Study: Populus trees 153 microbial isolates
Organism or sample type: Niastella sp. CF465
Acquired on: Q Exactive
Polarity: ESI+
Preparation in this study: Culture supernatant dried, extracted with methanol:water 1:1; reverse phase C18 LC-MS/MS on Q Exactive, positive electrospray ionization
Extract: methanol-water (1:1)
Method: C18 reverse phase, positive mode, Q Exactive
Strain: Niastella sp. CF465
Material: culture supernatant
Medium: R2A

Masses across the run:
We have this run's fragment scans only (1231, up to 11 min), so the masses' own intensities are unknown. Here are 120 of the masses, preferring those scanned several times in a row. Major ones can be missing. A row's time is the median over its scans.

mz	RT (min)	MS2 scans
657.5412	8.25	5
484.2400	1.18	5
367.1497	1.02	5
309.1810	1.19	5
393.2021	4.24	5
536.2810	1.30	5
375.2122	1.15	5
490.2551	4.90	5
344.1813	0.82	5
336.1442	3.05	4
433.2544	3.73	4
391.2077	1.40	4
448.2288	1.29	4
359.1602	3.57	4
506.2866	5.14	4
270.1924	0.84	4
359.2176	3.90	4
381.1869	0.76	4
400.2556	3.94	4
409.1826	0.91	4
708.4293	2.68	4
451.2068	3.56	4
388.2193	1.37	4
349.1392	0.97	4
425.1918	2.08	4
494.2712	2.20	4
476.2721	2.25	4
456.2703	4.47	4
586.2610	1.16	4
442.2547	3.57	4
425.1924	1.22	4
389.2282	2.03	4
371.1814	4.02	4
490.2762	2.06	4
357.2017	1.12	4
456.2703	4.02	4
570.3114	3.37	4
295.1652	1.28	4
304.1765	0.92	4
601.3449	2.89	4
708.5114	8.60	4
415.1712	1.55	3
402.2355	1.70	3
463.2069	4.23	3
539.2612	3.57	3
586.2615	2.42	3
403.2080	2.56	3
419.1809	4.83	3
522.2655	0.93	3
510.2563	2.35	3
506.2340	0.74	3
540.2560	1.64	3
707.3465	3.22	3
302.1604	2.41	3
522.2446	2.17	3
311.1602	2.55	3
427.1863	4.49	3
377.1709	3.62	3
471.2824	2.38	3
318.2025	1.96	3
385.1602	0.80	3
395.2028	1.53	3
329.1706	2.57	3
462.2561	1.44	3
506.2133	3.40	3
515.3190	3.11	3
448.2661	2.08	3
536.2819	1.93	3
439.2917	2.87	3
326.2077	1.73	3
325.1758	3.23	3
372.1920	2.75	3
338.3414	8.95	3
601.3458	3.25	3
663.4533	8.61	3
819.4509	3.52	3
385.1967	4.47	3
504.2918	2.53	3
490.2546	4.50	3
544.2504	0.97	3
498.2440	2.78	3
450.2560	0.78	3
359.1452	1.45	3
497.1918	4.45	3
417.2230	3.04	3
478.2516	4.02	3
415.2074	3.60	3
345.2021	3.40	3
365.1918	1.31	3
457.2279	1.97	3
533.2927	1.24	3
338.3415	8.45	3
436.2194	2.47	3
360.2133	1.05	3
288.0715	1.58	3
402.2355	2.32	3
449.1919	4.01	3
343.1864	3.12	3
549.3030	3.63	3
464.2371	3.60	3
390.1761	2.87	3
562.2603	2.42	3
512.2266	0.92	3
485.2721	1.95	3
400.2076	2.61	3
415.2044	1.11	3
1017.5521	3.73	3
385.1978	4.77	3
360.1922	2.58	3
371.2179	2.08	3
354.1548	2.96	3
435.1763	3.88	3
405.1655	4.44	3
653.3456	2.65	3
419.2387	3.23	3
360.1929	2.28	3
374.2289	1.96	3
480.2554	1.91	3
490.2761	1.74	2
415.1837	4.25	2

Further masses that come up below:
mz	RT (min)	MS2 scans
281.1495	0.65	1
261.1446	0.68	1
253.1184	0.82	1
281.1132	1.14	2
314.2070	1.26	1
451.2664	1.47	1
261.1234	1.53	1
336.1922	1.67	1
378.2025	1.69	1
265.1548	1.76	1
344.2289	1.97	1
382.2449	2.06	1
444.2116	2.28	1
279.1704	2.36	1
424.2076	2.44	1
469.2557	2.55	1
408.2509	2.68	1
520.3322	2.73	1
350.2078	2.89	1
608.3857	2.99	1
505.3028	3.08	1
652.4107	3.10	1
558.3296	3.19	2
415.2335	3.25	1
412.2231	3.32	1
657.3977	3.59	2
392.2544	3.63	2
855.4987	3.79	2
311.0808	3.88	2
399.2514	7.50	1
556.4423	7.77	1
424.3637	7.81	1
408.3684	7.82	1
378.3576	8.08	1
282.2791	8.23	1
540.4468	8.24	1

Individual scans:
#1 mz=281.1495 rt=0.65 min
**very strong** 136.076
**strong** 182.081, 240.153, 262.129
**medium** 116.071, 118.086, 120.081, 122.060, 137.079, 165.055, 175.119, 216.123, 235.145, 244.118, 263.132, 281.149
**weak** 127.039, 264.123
Tentatively Tyrosyl-Valine, CC(C)C(NC(=O)C(N)Cc1ccc(O)cc1)C(=O)O or a related isomer (C14H20N2O4, [M+H]+). Confidence 0.55. Class: Carboxylic acids and derivatives.
Annotated peaks:
  281.149: C14H21N2O4+ precursor
  235.145: C13H19N2O2+ (CH2O2 lost)
  216.123: C10H18NO4+ (C4H3N lost)
  182.081: C9H12NO3+ (C5H9NO lost)
  165.055: C9H9O3+
  136.076: C8H10NO+
  122.060: C7H8NO+
  118.086: C5H12NO2+
  116.071: C5H10NO2+

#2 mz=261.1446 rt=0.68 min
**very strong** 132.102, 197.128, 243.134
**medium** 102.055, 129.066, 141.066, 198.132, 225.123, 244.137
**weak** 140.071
Tentatively Glu-Leu, CC(C)CC(NC(=O)C(N)CCC(=O)O)C(=O)O or a related isomer (C11H20N2O5, [M+H]+). Confidence 0.50. Class: Carboxylic acids and derivatives.
Structure candidates for C11H20N2O5 [M+H]+, most likely first:
  Glu-Leu, CC(C)CC(NC(=O)C(N)CCC(=O)O)C(=O)O: 0.34
  glutamylisoleucine, CCC(C)C(NC(=O)C(N)CCC(=O)O)C(=O)O: 0.05
  none of these: 0.61
Annotated peaks:
  243.134: C11H19N2O4+ (H2O lost)
  225.123: C11H17N2O3+ (2 H2O lost)
  197.128: C10H17N2O2+ (CH2O2 + H2O lost)
  141.066: C6H9N2O2+
  132.102: C6H14NO2+
  129.066: C5H9N2O2+
  102.055: C4H8NO2+

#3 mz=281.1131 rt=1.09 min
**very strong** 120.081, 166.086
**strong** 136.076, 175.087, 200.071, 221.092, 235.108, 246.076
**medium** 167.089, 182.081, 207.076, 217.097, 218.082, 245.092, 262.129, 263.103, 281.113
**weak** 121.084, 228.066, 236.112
[M+H]+, C13H16N2O5, NC(CC(=O)O)C(O)=NC(Cc1ccccc1)C(=O)O, Asp-Phe [level 2]. Belongs to Organic acids and derivatives / Carboxylic acids and derivatives.
Annotated peaks:
  281.113: C13H17N2O5+ precursor
  263.103: C13H15N2O4+ (H2O lost)
  246.076: C13H12NO4+ (H2O + NH3 lost)
  245.092: C13H13N2O3+ (2 H2O lost)
  235.108: C12H15N2O3+ (CH2O2 lost)
  228.066: C13H10NO3+ (2 H2O + NH3 lost)
  221.092: C11H13N2O3+ from *C(N)C(O)=NC(Cc1ccccc1)C(=O)O
  218.082: C12H12NO3+ (CH5NO2 lost)
  217.097: C12H13N2O2+ (CH2O2 + H2O lost)
  200.071: C12H10NO2+
  175.087: C10H11N2O+
  166.086: C9H12NO2+

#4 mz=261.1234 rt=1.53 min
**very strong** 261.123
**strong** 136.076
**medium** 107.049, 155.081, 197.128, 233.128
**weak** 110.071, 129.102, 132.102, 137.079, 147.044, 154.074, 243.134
[M+H]+ of C14H16N2O3; probably cyclo(tyrosyl-prolyl), O=C1NC(Cc2ccc(O)cc2)C(=O)N2CCCC12 or a near isomer. Confidence 0.82. Class: Carboxylic acids and derivatives.
Annotated peaks:
  261.123: C14H17N2O3+ precursor
  233.128: C13H17N2O2+ (CO lost)
  155.081: C7H11N2O2+
  147.044: C9H7O2+
  136.076: C8H10NO+
  107.049: C7H7O+

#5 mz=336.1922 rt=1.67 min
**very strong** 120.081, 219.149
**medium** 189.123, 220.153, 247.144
Tentatively Phe-Val-Ala, CC(NC(=O)C(NC(=O)C(N)Cc1ccccc1)C(C)C)C(=O)O or a related isomer (C17H25N3O4, [M+H]+). Confidence 0.51.
Structure candidates for C17H25N3O4 [M+H]+, most likely first:
  Phe-Val-Ala, CC(NC(=O)C(NC(=O)C(N)Cc1ccccc1)C(C)C)C(=O)O: 0.35
  none of these: 0.65
Annotated peaks:
  247.144: C14H19N2O2+ (C3H7NO2 lost)
  219.149: C13H19N2O+
  189.123: C8H17N2O3+

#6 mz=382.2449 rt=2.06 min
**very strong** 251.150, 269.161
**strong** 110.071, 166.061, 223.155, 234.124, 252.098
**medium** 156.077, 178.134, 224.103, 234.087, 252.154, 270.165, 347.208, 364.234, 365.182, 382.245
Tentatively CCC(C)C(N)C(=O)NC(Cc1cnc[nH]1)C(=O)NC(CC(C)C)C(=O)O or a related isomer (C18H31N5O4, [M+H]+). Confidence 0.52. Class: Polypeptides.
Annotated peaks:
  382.245: C18H32N5O4+ precursor
  364.234: C18H30N5O3+ (H2O lost)
  347.208: C18H27N4O3+ (H2O + NH3 lost)
  269.161: C12H21N4O3+
  252.098: C11H14N3O4+
  251.150: C12H19N4O2+
  234.124: C12H16N3O2+
  224.103: C10H14N3O3+
  223.155: C11H19N4O+
  178.134: C10H16N3+
  166.061: C7H8N3O2+
  156.077: C6H10N3O2+
  110.071: C5H8N3+

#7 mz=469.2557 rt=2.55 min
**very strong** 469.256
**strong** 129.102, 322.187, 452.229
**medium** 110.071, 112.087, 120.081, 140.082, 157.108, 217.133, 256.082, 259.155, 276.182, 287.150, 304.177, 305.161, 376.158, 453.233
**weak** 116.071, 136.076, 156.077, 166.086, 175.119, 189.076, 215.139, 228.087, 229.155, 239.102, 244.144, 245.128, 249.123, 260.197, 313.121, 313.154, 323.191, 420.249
Tentatively Arg-Phe-Phe, NC(N)=NCCCC(N)C(=O)NC(Cc1ccccc1)C(=O)NC(Cc1ccccc1)C(=O)O or a related isomer (C24H32N6O4, [M+H]+). Confidence 0.52. Class: Polypeptides.
Structure candidates for C24H32N6O4 [M+H]+, most likely first:
  Arg-Phe-Phe, NC(N)=NCCCC(N)C(=O)NC(Cc1ccccc1)C(=O)NC(Cc1ccccc1)C(=O)O: 0.39
  Phe-Arg-Phe, NC(N)=NCCCC(NC(=O)C(N)Cc1ccccc1)C(=O)NC(Cc1ccccc1)C(=O)O: 0.05
  none of these: 0.56
Annotated peaks:
  469.256: C24H33N6O4+ precursor
  452.229: C24H30N5O4+ (NH3 lost)
  322.187: C15H24N5O3+
  313.154: C18H21N2O3+
  305.161: C15H21N4O3+
  304.177: C15H22N5O2+
  287.150: C15H19N4O2+
  276.182: C14H22N5O+
  260.197: C12H26N3O3+
  259.155: C14H19N4O+
  245.128: C14H17N2O2+
  244.144: C14H18N3O+
  239.102: C11H15N2O4+
  229.155: C11H21N2O3+
  217.133: C13H17N2O+
  215.139: C10H19N2O3+
  175.119: C6H15N4O2+
  166.086: C9H12NO2+
  157.108: C6H13N4O+
  156.077: C6H10N3O2+
  140.082: C6H10N3O+
  136.076: C8H10NO+
  116.071: C5H10NO2+
  112.087: C5H10N3+
  110.071: C5H8N3+

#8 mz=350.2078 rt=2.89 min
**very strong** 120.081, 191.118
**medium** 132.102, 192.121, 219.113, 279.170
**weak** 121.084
Tentatively Ala-Phe-Leu, CC(C)CC(NC(=O)C(Cc1ccccc1)NC(=O)C(C)N)C(=O)O or a related isomer (C18H27N3O4, [M+H]+). Confidence 0.51.
Structure candidates for C18H27N3O4 [M+H]+, most likely first:
  Ala-Phe-Leu, CC(C)CC(NC(=O)C(Cc1ccccc1)NC(=O)C(C)N)C(=O)O: 0.11
  Ala-Phe-Ile, CCC(C)C(NC(=O)C(Cc1ccccc1)NC(=O)C(C)N)C(=O)O: 0.06
  none of these: 0.83
Annotated peaks:
  279.170: C15H23N2O3+ (C3H5NO lost)
  219.113: C12H15N2O2+
  191.118: C11H15N2O+
  132.102: C6H14NO2+

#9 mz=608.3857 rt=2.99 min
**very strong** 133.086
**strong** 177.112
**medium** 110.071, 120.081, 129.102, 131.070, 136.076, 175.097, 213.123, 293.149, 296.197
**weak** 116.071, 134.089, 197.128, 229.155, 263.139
[M+NH4]+ of C26H54O14, probably HO-PEG13-OH, OCCOCCOCCOCCOCCOCCOCCOCCOCCOCCOCCOCCOCCO. Confidence 0.86. Class: Organooxygen compounds.
Structure candidates for C26H54O14 [M+NH4]+, most likely first:
  HO-PEG13-OH, OCCOCCOCCOCCOCCOCCOCCOCCOCCOCCOCCOCCOCCO: 0.86
  none of these: 0.14
Annotated peaks:
  177.112: C8H17O4+ from *CCOCCOCCOCCO
  175.097: C8H15O4+
  133.086: C6H13O3+ from *CCOCCOCCO
  131.070: C6H11O3+

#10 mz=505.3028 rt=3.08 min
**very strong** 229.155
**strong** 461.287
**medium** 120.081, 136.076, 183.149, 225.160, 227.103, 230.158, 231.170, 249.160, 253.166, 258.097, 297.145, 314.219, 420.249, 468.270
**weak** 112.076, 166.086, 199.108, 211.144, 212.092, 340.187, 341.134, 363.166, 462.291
Tentatively Neuromedin N (1-4), CCC(C)C(N)C(=O)N1CCCC1C(=O)NC(Cc1ccc(O)cc1)C(=O)NC(C(=O)O)C(C)CC or a related isomer (C26H40N4O6, [M+H]+). This scan alone may not settle the call. Confidence 0.52.
Annotated peaks:
  461.287: C25H39N3O5+•
  420.249: C22H34N3O5+ (C4H7NO lost)
  297.145: C14H21N2O5+
  258.097: C11H16NO6+
  253.166: C12H21N4O2+
  249.160: C14H21N2O2+
  231.170: C11H23N2O3+
  229.155: C11H21N2O3+
  227.103: C10H15N2O4+
  225.160: C12H21N2O2+
  183.149: C10H19N2O+
  136.076: C8H10NO+

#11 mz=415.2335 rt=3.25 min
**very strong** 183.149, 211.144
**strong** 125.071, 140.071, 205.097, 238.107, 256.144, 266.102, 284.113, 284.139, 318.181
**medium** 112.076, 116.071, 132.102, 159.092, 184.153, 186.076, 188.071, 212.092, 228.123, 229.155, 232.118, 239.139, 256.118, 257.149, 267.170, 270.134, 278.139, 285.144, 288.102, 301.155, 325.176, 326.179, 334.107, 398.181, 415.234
Tentatively CC(C)CC(NC(=O)C1CCCN1)C(=O)NC(Cc1c[nH]c2ccccc12)C(=O)O or a related isomer (C22H30N4O4, [M+H]+). Confidence 0.50.
Annotated peaks:
  415.234: C22H31N4O4+ precursor
  318.181: C17H24N3O3+ (C5H7NO lost)
  301.155: C17H21N2O3+
  284.139: C16H18N3O2+
  278.139: C15H20NO4+
  267.170: C14H23N2O3+
  256.144: C15H18N3O+
  239.139: C12H19N2O3+
  238.107: C12H16NO4+
  229.155: C11H21N2O3+
  228.123: C11H18NO4+
  212.092: C10H14NO4+
  211.144: C11H19N2O2+
  205.097: C11H13N2O2+
  188.071: C11H10NO2+
  186.076: C8H12NO4+
  183.149: C10H19N2O+
  159.092: C10H11N2+
  140.071: C7H10NO2+
  132.102: C6H14NO2+
  125.071: C6H9N2O+
  116.071: C5H10NO2+
  112.076: C6H10NO+

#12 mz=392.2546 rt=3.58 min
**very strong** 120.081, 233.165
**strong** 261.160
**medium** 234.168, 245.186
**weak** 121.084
Tentatively Phe-Leu-Leu, CC(C)CC(NC(=O)C(CC(C)C)NC(=O)C(N)Cc1ccccc1)C(=O)O or a related isomer (C21H33N3O4, [M+H]+). Confidence 0.53. Class: Polypeptides.
Structure candidates for C21H33N3O4 [M+H]+, most likely first:
  Phe-Leu-Leu, CC(C)CC(NC(=O)C(CC(C)C)NC(=O)C(N)Cc1ccccc1)C(=O)O: 0.34
  Phe-Leu-Ile, CCC(C)C(NC(=O)C(CC(C)C)NC(=O)C(N)Cc1ccccc1)C(=O)O: 0.14
  Phe-Ile-Leu, CCC(C)C(NC(=O)C(N)Cc1ccccc1)C(=O)NC(CC(C)C)C(=O)O: 0.08
  Phe-Ile-Ile, CCC(C)C(NC(=O)C(NC(=O)C(N)Cc1ccccc1)C(C)CC)C(=O)O: 0.05
  none of these: 0.39
Annotated peaks:
  261.160: C15H21N2O2+
  245.186: C12H25N2O3+
  233.165: C14H21N2O+

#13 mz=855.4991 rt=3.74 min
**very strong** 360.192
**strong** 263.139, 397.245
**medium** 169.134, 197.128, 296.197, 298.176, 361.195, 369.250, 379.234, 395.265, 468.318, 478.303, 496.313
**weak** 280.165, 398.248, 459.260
Tentatively CC(C)C(NC(=O)C(NC(=O)C1CCCN1C(=O)C(N)C(C)O)C(C)C)C(=O)NC(C(=O)N1CCCC1C(=O)N1CCCC1C(=O)NC(Cc1ccccc1)C(=O)O)C(C)C or a related isomer (C43H66N8O10, [M+H]+). Confidence 0.62. Class: Polypeptides.
Annotated peaks:
  360.192: C19H26N3O4+
  298.176: C14H24N3O4+
  296.197: C15H26N3O3+
  263.139: C14H19N2O3+
  197.128: C10H17N2O2+
  169.134: C9H17N2O+

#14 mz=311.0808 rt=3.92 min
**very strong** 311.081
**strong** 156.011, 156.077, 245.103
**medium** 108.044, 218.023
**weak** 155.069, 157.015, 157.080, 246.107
Sulfadimethoxine, C12H14N4O4S, [M+H]+, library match (level 2). SMILES c1(OC)cc(NS(=O)(=O)c2ccc(N)cc2)nc(OC)n1. Compound class: Benzenoids / Benzene and substituted derivatives.
Annotated peaks:
  311.081: C12H15N4O4S+ precursor
  245.103: C12H13N4O2+ (H2O2S lost)
  218.023: C6H8N3O4S+ from *S(=O)(=O)Nc1cc(OC)nc(OC)n1
  156.077: C6H10N3O2+ from *Nc1cc(OC)nc(OC)n1
  156.011: C6H6NO2S+ from *S(=O)(=O)c1ccc(N)cc1
  108.044: C6H6NO+

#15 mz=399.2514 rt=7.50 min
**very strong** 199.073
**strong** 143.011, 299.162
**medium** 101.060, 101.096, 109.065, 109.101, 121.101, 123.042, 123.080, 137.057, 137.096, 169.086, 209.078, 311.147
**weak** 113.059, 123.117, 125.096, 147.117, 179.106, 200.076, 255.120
[M+H]+ of C18H39O7P, probably Tri(butoxyethyl)phosphate, CCCCOCCOP(=O)(OCCOCCCC)OCCOCCCC. Confidence 0.89. Class: Organic phosphoric acids and derivatives.
Structure candidates for C18H39O7P [M+H]+, most likely first:
  Tri(butoxyethyl)phosphate, CCCCOCCOP(=O)(OCCOCCCC)OCCOCCCC: 0.89
  none of these: 0.11
Annotated peaks:
  299.162: C12H28O6P+ from *OP(=O)(OCCOCCCC)OCCOCCCC
  199.073: C6H16O5P+
  169.086: C9H13O3+
  143.011: C2H8O5P+
  137.096: C9H13O+
  123.080: C8H11O+
  121.101: C9H13+
  109.101: C8H13+
  109.065: C7H9O+
  101.096: C6H13O+ from *CCOCCCC
  101.060: C5H9O2+

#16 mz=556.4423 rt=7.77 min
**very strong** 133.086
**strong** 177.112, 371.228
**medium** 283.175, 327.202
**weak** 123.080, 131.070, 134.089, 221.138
Tentatively Octaethylene glycol monododecyl ether, CCCCCCCCCCCCOCCOCCOCCOCCOCCOCCOCCOCCO or a related isomer (C28H58O9, [M+NH4]+). Confidence 0.68. Class: Organooxygen compounds.
Annotated peaks:
  371.228: C16H35O9+
  327.202: C14H31O8+
  283.175: C12H27O7+
  177.112: C8H17O4+
  133.086: C6H13O3+

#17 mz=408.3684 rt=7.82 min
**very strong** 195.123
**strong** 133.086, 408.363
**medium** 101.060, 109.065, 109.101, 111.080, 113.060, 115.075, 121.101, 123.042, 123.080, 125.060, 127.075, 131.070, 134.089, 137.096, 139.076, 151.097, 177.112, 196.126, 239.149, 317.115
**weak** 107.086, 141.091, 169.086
Tentatively 2-[2-[2-(2-tetradecoxyethoxy)ethoxy]ethoxy]ethanol, CCCCCCCCCCCCCCOCCOCCOCCOCCO or a related isomer (C22H46O5, [M+NH4]+). Confidence 0.68.
Annotated peaks:
  195.123: C8H19O5+
  151.097: C6H15O4+
  139.076: C8H11O2+
  137.096: C9H13O+
  131.070: C6H11O3+
  127.075: C7H11O2+
  125.060: C7H9O2+
  123.080: C8H11O+
  121.101: C9H13+
  115.075: C6H11O2+
  113.060: C6H9O2+
  111.080: C7H11O+
  109.101: C8H13+
  109.065: C7H9O+
  101.060: C5H9O2+

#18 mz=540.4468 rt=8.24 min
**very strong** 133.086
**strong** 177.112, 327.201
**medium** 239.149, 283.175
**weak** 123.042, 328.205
Tentatively CCCCCCCCCCCCCCOCCOCCOCCOCCOCCOCCOCCO or a related isomer (C28H58O8, [M+NH4]+). Confidence 0.51. Class: Organooxygen compounds.
Annotated peaks:
  327.201: C14H31O8+
  283.175: C12H27O7+
  239.149: C10H23O6+

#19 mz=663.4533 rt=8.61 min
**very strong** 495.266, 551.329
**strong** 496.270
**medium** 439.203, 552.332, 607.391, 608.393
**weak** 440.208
[M+H]+ of C42H63O4P, probably Tris(2,4-di-tert-butylphenyl)phosphate, CC(C)(C)c1ccc(OP(=O)(Oc2ccc(C(C)(C)C)cc2C(C)(C)C)Oc2ccc(C(C)(C)C)cc2C(C)(C)C)c(C(C)(C)C)c1. Confidence 0.83. Class: Organic phosphoric acids and derivatives.
Structure candidates for C42H63O4P [M+H]+, most likely first:
  Tris(2,4-di-tert-butylphenyl)phosphate, CC(C)(C)c1ccc(OP(=O)(Oc2ccc(C(C)(C)C)cc2C(C)(C)C)Oc2ccc(C(C)(C)C)cc2C(C)(C)C)c(C(C)(C)C)c1: 0.83
  none of these: 0.17
Annotated peaks:
  607.391: C38H56O4P+ (C4H8 lost)
  551.329: C34H48O4P+
  495.266: C30H40O4P+
  439.203: C26H32O4P+

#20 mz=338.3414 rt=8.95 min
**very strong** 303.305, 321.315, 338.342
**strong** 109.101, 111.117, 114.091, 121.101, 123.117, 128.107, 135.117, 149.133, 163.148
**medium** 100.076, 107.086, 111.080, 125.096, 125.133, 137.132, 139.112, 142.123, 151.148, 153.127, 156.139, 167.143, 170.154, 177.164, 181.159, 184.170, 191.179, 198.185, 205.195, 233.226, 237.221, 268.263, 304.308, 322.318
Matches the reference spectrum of FA 22:1 amide: C22H43NO, ion [M+H]+. Class: fatty acid amide.
Annotated peaks:
  338.342: C22H44NO+ precursor
  321.315: C22H41O+ (NH3 lost)
  303.305: C22H39+ (H2O + NH3 lost)
  268.263: C17H34NO+ (C5H10 lost)
  237.221: C16H29O+
  198.185: C12H24NO+
  184.170: C11H22NO+
  181.159: C12H21O+
  177.164: C13H21+
  170.154: C10H20NO+
  167.143: C11H19O+
  163.148: C12H19+
  156.139: C9H18NO+
  153.127: C10H17O+
  151.148: C11H19+
  149.133: C11H17+
  142.123: C8H16NO+
  139.112: C9H15O+
  137.132: C10H17+
  135.117: C10H15+
  128.107: C7H14NO+
  125.133: C9H17+
  123.117: C9H15+
  121.101: C9H13+
  114.091: C6H12NO+
  111.117: C8H15+
  109.101: C8H13+

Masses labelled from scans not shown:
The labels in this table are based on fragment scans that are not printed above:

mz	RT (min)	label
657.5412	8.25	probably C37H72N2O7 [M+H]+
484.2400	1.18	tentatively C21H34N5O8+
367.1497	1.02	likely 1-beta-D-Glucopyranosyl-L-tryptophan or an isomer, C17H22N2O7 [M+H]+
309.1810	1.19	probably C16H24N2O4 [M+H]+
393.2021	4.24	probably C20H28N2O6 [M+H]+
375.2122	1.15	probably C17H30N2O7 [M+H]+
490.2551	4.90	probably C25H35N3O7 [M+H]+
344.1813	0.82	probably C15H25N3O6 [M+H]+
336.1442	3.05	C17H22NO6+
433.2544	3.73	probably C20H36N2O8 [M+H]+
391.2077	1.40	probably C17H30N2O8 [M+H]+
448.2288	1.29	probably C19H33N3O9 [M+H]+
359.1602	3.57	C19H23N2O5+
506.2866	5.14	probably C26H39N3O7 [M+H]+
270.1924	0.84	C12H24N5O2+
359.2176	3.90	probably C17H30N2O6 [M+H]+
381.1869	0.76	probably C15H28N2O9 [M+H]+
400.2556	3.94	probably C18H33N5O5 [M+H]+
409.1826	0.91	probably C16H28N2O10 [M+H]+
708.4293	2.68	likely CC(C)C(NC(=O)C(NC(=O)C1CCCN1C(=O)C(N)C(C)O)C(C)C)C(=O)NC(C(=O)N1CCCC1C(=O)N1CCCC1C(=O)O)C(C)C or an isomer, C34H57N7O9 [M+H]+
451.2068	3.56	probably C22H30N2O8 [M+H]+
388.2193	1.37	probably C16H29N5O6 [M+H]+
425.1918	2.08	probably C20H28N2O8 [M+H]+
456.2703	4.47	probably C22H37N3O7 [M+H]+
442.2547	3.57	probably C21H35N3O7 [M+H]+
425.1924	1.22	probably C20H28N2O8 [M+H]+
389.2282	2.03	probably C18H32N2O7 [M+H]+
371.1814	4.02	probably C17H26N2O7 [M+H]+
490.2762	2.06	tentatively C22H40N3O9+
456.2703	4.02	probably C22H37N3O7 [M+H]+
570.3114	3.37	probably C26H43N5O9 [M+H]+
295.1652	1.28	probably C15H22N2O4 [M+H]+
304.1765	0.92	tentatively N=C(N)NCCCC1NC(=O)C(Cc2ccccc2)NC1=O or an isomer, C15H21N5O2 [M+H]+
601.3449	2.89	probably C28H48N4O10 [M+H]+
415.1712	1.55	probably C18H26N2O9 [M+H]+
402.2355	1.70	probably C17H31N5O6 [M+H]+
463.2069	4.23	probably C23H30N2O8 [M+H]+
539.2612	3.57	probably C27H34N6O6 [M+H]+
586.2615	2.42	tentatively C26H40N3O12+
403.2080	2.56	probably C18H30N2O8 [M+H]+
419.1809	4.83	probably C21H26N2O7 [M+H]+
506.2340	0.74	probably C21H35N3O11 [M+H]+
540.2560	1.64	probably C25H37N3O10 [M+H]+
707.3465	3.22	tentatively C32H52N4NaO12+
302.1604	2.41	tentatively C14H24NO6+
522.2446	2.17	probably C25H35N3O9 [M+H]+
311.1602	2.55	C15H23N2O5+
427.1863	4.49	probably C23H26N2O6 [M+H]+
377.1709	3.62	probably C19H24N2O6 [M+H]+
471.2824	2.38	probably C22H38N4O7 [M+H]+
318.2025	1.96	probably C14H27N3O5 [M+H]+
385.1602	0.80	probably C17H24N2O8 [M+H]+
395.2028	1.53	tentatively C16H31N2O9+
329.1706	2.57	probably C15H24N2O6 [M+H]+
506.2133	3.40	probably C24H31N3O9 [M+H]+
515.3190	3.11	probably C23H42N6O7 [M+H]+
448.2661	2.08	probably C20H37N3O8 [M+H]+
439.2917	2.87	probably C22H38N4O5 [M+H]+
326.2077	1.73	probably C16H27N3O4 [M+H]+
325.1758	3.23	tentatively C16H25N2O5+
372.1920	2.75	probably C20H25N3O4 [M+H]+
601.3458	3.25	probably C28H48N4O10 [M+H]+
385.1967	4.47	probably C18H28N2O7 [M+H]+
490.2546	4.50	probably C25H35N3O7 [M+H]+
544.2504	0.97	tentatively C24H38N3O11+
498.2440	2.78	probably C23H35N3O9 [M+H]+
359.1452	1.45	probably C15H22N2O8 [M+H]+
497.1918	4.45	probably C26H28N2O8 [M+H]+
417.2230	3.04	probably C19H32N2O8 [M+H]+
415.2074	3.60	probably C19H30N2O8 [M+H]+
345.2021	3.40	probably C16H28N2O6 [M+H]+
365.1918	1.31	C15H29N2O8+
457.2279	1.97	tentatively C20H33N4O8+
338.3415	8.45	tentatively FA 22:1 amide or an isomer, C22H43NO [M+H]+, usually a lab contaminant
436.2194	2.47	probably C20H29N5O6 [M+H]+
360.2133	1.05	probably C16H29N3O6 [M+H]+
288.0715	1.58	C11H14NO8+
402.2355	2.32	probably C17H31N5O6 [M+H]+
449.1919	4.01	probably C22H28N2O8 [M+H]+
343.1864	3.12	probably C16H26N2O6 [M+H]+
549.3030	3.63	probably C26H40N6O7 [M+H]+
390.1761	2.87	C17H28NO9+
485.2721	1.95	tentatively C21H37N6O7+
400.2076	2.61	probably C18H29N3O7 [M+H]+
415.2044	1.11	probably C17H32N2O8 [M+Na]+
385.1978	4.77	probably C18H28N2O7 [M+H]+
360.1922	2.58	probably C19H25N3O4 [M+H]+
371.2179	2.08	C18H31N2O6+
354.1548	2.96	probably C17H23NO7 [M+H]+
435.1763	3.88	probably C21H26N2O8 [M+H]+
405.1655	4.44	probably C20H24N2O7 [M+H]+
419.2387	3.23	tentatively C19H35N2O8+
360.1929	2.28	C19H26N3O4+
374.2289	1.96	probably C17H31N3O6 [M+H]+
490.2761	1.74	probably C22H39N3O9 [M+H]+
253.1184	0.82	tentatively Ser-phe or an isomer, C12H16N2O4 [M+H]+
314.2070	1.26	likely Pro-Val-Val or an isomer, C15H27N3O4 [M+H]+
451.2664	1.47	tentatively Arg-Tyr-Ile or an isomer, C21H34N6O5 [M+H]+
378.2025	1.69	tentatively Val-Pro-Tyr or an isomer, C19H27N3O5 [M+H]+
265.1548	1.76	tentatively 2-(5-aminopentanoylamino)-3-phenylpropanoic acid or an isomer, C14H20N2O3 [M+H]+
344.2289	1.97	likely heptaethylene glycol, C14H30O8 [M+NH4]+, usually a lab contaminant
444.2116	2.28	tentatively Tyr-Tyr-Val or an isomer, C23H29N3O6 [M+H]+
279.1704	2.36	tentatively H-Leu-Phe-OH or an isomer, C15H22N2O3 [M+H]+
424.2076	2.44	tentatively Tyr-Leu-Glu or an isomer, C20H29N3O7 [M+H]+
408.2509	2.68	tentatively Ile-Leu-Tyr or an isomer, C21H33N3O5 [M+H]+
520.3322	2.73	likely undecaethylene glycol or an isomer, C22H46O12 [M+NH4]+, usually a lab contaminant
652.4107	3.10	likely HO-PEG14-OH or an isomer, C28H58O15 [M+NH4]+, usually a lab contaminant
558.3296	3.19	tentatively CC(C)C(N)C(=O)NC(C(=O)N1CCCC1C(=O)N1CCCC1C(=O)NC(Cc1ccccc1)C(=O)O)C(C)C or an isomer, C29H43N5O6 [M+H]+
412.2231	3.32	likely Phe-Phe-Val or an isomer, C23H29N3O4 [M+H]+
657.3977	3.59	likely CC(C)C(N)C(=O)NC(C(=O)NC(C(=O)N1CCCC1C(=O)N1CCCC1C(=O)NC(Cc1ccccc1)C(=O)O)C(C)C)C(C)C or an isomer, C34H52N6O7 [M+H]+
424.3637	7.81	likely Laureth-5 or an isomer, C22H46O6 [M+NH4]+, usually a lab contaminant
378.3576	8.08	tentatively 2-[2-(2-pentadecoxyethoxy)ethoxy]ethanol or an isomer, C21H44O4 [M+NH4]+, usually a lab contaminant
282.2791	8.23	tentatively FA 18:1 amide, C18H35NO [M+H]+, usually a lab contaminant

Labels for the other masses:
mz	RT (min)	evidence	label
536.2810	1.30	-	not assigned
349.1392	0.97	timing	probably [M+H-H2O]+ of the molecule that gives 367.1497 (likely 1-beta-D-Glucopyranosyl-L-tryptophan or an isomer)
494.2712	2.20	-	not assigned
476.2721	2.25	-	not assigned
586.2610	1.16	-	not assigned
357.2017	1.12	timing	probably [M+H-H2O]+ of the molecule that gives 375.2122 (C17H30N2O7)
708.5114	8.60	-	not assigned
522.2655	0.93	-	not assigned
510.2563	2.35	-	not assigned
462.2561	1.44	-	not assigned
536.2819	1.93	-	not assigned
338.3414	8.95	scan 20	putatively FA 22:1 amide, C22H43NO [M+H]+, usually a lab contaminant
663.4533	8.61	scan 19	likely Tris(2,4-di-tert-butylphenyl)phosphate, C42H63O4P [M+H]+, usually a lab contaminant
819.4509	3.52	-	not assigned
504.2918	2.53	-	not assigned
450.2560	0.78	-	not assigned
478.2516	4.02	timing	probably [M+Na]+ of the molecule that gives 456.2703 (C22H37N3O7)
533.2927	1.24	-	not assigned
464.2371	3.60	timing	probably [M+Na]+ of the molecule that gives 442.2547 (C21H35N3O7)
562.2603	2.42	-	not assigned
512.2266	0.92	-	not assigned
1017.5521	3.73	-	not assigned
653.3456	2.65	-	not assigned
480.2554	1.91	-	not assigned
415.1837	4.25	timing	probably [M+Na]+ of the molecule that gives 393.2021 (C20H28N2O6)
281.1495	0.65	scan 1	tentatively Tyrosyl-Valine or an isomer, C14H20N2O4 [M+H]+
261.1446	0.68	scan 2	tentatively Glu-Leu or an isomer, C11H20N2O5 [M+H]+
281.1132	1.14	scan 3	putatively Asp-Phe, C13H16N2O5 [M+H]+
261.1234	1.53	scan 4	likely cyclo(tyrosyl-prolyl) or an isomer, C14H16N2O3 [M+H]+
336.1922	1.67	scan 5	tentatively Phe-Val-Ala or an isomer, C17H25N3O4 [M+H]+
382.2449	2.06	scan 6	tentatively CCC(C)C(N)C(=O)NC(Cc1cnc[nH]1)C(=O)NC(CC(C)C)C(=O)O or an isomer, C18H31N5O4 [M+H]+
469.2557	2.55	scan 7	tentatively Arg-Phe-Phe or an isomer, C24H32N6O4 [M+H]+
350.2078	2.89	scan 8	tentatively Ala-Phe-Leu or an isomer, C18H27N3O4 [M+H]+
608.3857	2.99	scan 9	likely HO-PEG13-OH, C26H54O14 [M+NH4]+, usually a lab contaminant
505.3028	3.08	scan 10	tentatively Neuromedin N (1-4) or an isomer, C26H40N4O6 [M+H]+
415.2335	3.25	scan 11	tentatively CC(C)CC(NC(=O)C1CCCN1)C(=O)NC(Cc1c[nH]c2ccccc12)C(=O)O or an isomer, C22H30N4O4 [M+H]+
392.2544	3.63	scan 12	tentatively Phe-Leu-Leu or an isomer, C21H33N3O4 [M+H]+
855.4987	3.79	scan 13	tentatively CC(C)C(NC(=O)C(NC(=O)C1CCCN1C(=O)C(N)C(C)O)C(C)C)C(=O)NC(C(=O)N1CCCC1C(=O)N1CCCC1C(=O)NC(Cc1ccccc1)C(=O)O)C(C)C or an isomer, C43H66N8O10 [M+H]+
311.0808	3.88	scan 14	putatively Sulfadimethoxine, C12H14N4O4S [M+H]+, often an added standard
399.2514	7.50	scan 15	likely Tri(butoxyethyl)phosphate, C18H39O7P [M+H]+, usually a lab contaminant
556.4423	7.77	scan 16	tentatively Octaethylene glycol monododecyl ether or an isomer, C28H58O9 [M+NH4]+, usually a lab contaminant
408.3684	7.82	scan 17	tentatively 2-[2-[2-(2-tetradecoxyethoxy)ethoxy]ethoxy]ethanol or an isomer, C22H46O5 [M+NH4]+, usually a lab contaminant
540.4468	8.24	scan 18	tentatively CCCCCCCCCCCCCCOCCOCCOCCOCCOCCOCCOCCO or an isomer, C28H58O8 [M+NH4]+, usually a lab contaminant

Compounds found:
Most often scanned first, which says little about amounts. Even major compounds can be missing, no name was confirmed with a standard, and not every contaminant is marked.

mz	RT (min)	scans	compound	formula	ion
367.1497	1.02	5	likely 1-beta-D-Glucopyranosyl-L-tryptophan or an isomer	C17H22N2O7	[M+H]+
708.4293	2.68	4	likely CC(C)C(NC(=O)C(NC(=O)C1CCCN1C(=O)C(N)C(C)O)C(C)C)C(=O)NC(C(=O)N1CCCC1C(=O)N1CCCC1C(=O)O)C(C)C or an isomer	C34H57N7O9	[M+H]+
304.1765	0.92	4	tentatively N=C(N)NCCCC1NC(=O)C(Cc2ccccc2)NC1=O or an isomer	C15H21N5O2	[M+H]+
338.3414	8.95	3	putatively FA 22:1 amide, usually a lab contaminant	C22H43NO	[M+H]+
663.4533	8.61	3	likely Tris(2,4-di-tert-butylphenyl)phosphate, usually a lab contaminant	C42H63O4P	[M+H]+
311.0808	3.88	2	putatively Sulfadimethoxine, often an added standard	C12H14N4O4S	[M+H]+
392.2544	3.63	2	tentatively Phe-Leu-Leu or an isomer	C21H33N3O4	[M+H]+
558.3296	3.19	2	tentatively CC(C)C(N)C(=O)NC(C(=O)N1CCCC1C(=O)N1CCCC1C(=O)NC(Cc1ccccc1)C(=O)O)C(C)C or an isomer	C29H43N5O6	[M+H]+
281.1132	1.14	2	putatively Asp-Phe	C13H16N2O5	[M+H]+
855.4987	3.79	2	tentatively CC(C)C(NC(=O)C(NC(=O)C1CCCN1C(=O)C(N)C(C)O)C(C)C)C(=O)NC(C(=O)N1CCCC1C(=O)N1CCCC1C(=O)NC(Cc1ccccc1)C(=O)O)C(C)C or an isomer	C43H66N8O10	[M+H]+
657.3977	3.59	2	likely CC(C)C(N)C(=O)NC(C(=O)NC(C(=O)N1CCCC1C(=O)N1CCCC1C(=O)NC(Cc1ccccc1)C(=O)O)C(C)C)C(C)C or an isomer	C34H52N6O7	[M+H]+
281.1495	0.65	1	tentatively Tyrosyl-Valine or an isomer	C14H20N2O4	[M+H]+
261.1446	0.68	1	tentatively Glu-Leu or an isomer	C11H20N2O5	[M+H]+
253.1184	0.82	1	tentatively Ser-phe or an isomer	C12H16N2O4	[M+H]+
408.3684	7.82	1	tentatively 2-[2-[2-(2-tetradecoxyethoxy)ethoxy]ethoxy]ethanol or an isomer, usually a lab contaminant	C22H46O5	[M+NH4]+
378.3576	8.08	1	tentatively 2-[2-(2-pentadecoxyethoxy)ethoxy]ethanol or an isomer, usually a lab contaminant	C21H44O4	[M+NH4]+
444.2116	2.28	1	tentatively Tyr-Tyr-Val or an isomer	C23H29N3O6	[M+H]+
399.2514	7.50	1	likely Tri(butoxyethyl)phosphate, usually a lab contaminant	C18H39O7P	[M+H]+
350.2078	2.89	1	tentatively Ala-Phe-Leu or an isomer	C18H27N3O4	[M+H]+
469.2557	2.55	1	tentatively Arg-Phe-Phe or an isomer	C24H32N6O4	[M+H]+
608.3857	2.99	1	likely HO-PEG13-OH, usually a lab contaminant	C26H54O14	[M+NH4]+
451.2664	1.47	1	tentatively Arg-Tyr-Ile or an isomer	C21H34N6O5	[M+H]+
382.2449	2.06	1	tentatively CCC(C)C(N)C(=O)NC(Cc1cnc[nH]1)C(=O)NC(CC(C)C)C(=O)O or an isomer	C18H31N5O4	[M+H]+
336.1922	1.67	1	tentatively Phe-Val-Ala or an isomer	C17H25N3O4	[M+H]+
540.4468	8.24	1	tentatively CCCCCCCCCCCCCCOCCOCCOCCOCCOCCOCCOCCO or an isomer, usually a lab contaminant	C28H58O8	[M+NH4]+
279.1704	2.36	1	tentatively H-Leu-Phe-OH or an isomer	C15H22N2O3	[M+H]+
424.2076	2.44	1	tentatively Tyr-Leu-Glu or an isomer	C20H29N3O7	[M+H]+
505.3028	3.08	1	tentatively Neuromedin N (1-4) or an isomer	C26H40N4O6	[M+H]+
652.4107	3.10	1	likely HO-PEG14-OH or an isomer, usually a lab contaminant	C28H58O15	[M+NH4]+
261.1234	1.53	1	likely cyclo(tyrosyl-prolyl) or an isomer	C14H16N2O3	[M+H]+
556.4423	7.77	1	tentatively Octaethylene glycol monododecyl ether or an isomer, usually a lab contaminant	C28H58O9	[M+NH4]+
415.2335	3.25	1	tentatively CC(C)CC(NC(=O)C1CCCN1)C(=O)NC(Cc1c[nH]c2ccccc12)C(=O)O or an isomer	C22H30N4O4	[M+H]+
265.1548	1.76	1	tentatively 2-(5-aminopentanoylamino)-3-phenylpropanoic acid or an isomer	C14H20N2O3	[M+H]+
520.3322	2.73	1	likely undecaethylene glycol or an isomer, usually a lab contaminant	C22H46O12	[M+NH4]+
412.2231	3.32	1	likely Phe-Phe-Val or an isomer	C23H29N3O4	[M+H]+
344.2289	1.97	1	likely heptaethylene glycol, usually a lab contaminant	C14H30O8	[M+NH4]+
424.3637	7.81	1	likely Laureth-5 or an isomer, usually a lab contaminant	C22H46O6	[M+NH4]+
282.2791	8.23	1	tentatively FA 18:1 amide, usually a lab contaminant	C18H35NO	[M+H]+
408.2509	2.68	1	tentatively Ile-Leu-Tyr or an isomer	C21H33N3O5	[M+H]+
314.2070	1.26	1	likely Pro-Val-Val or an isomer	C15H27N3O4	[M+H]+
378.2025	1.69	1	tentatively Val-Pro-Tyr or an isomer	C19H27N3O5	[M+H]+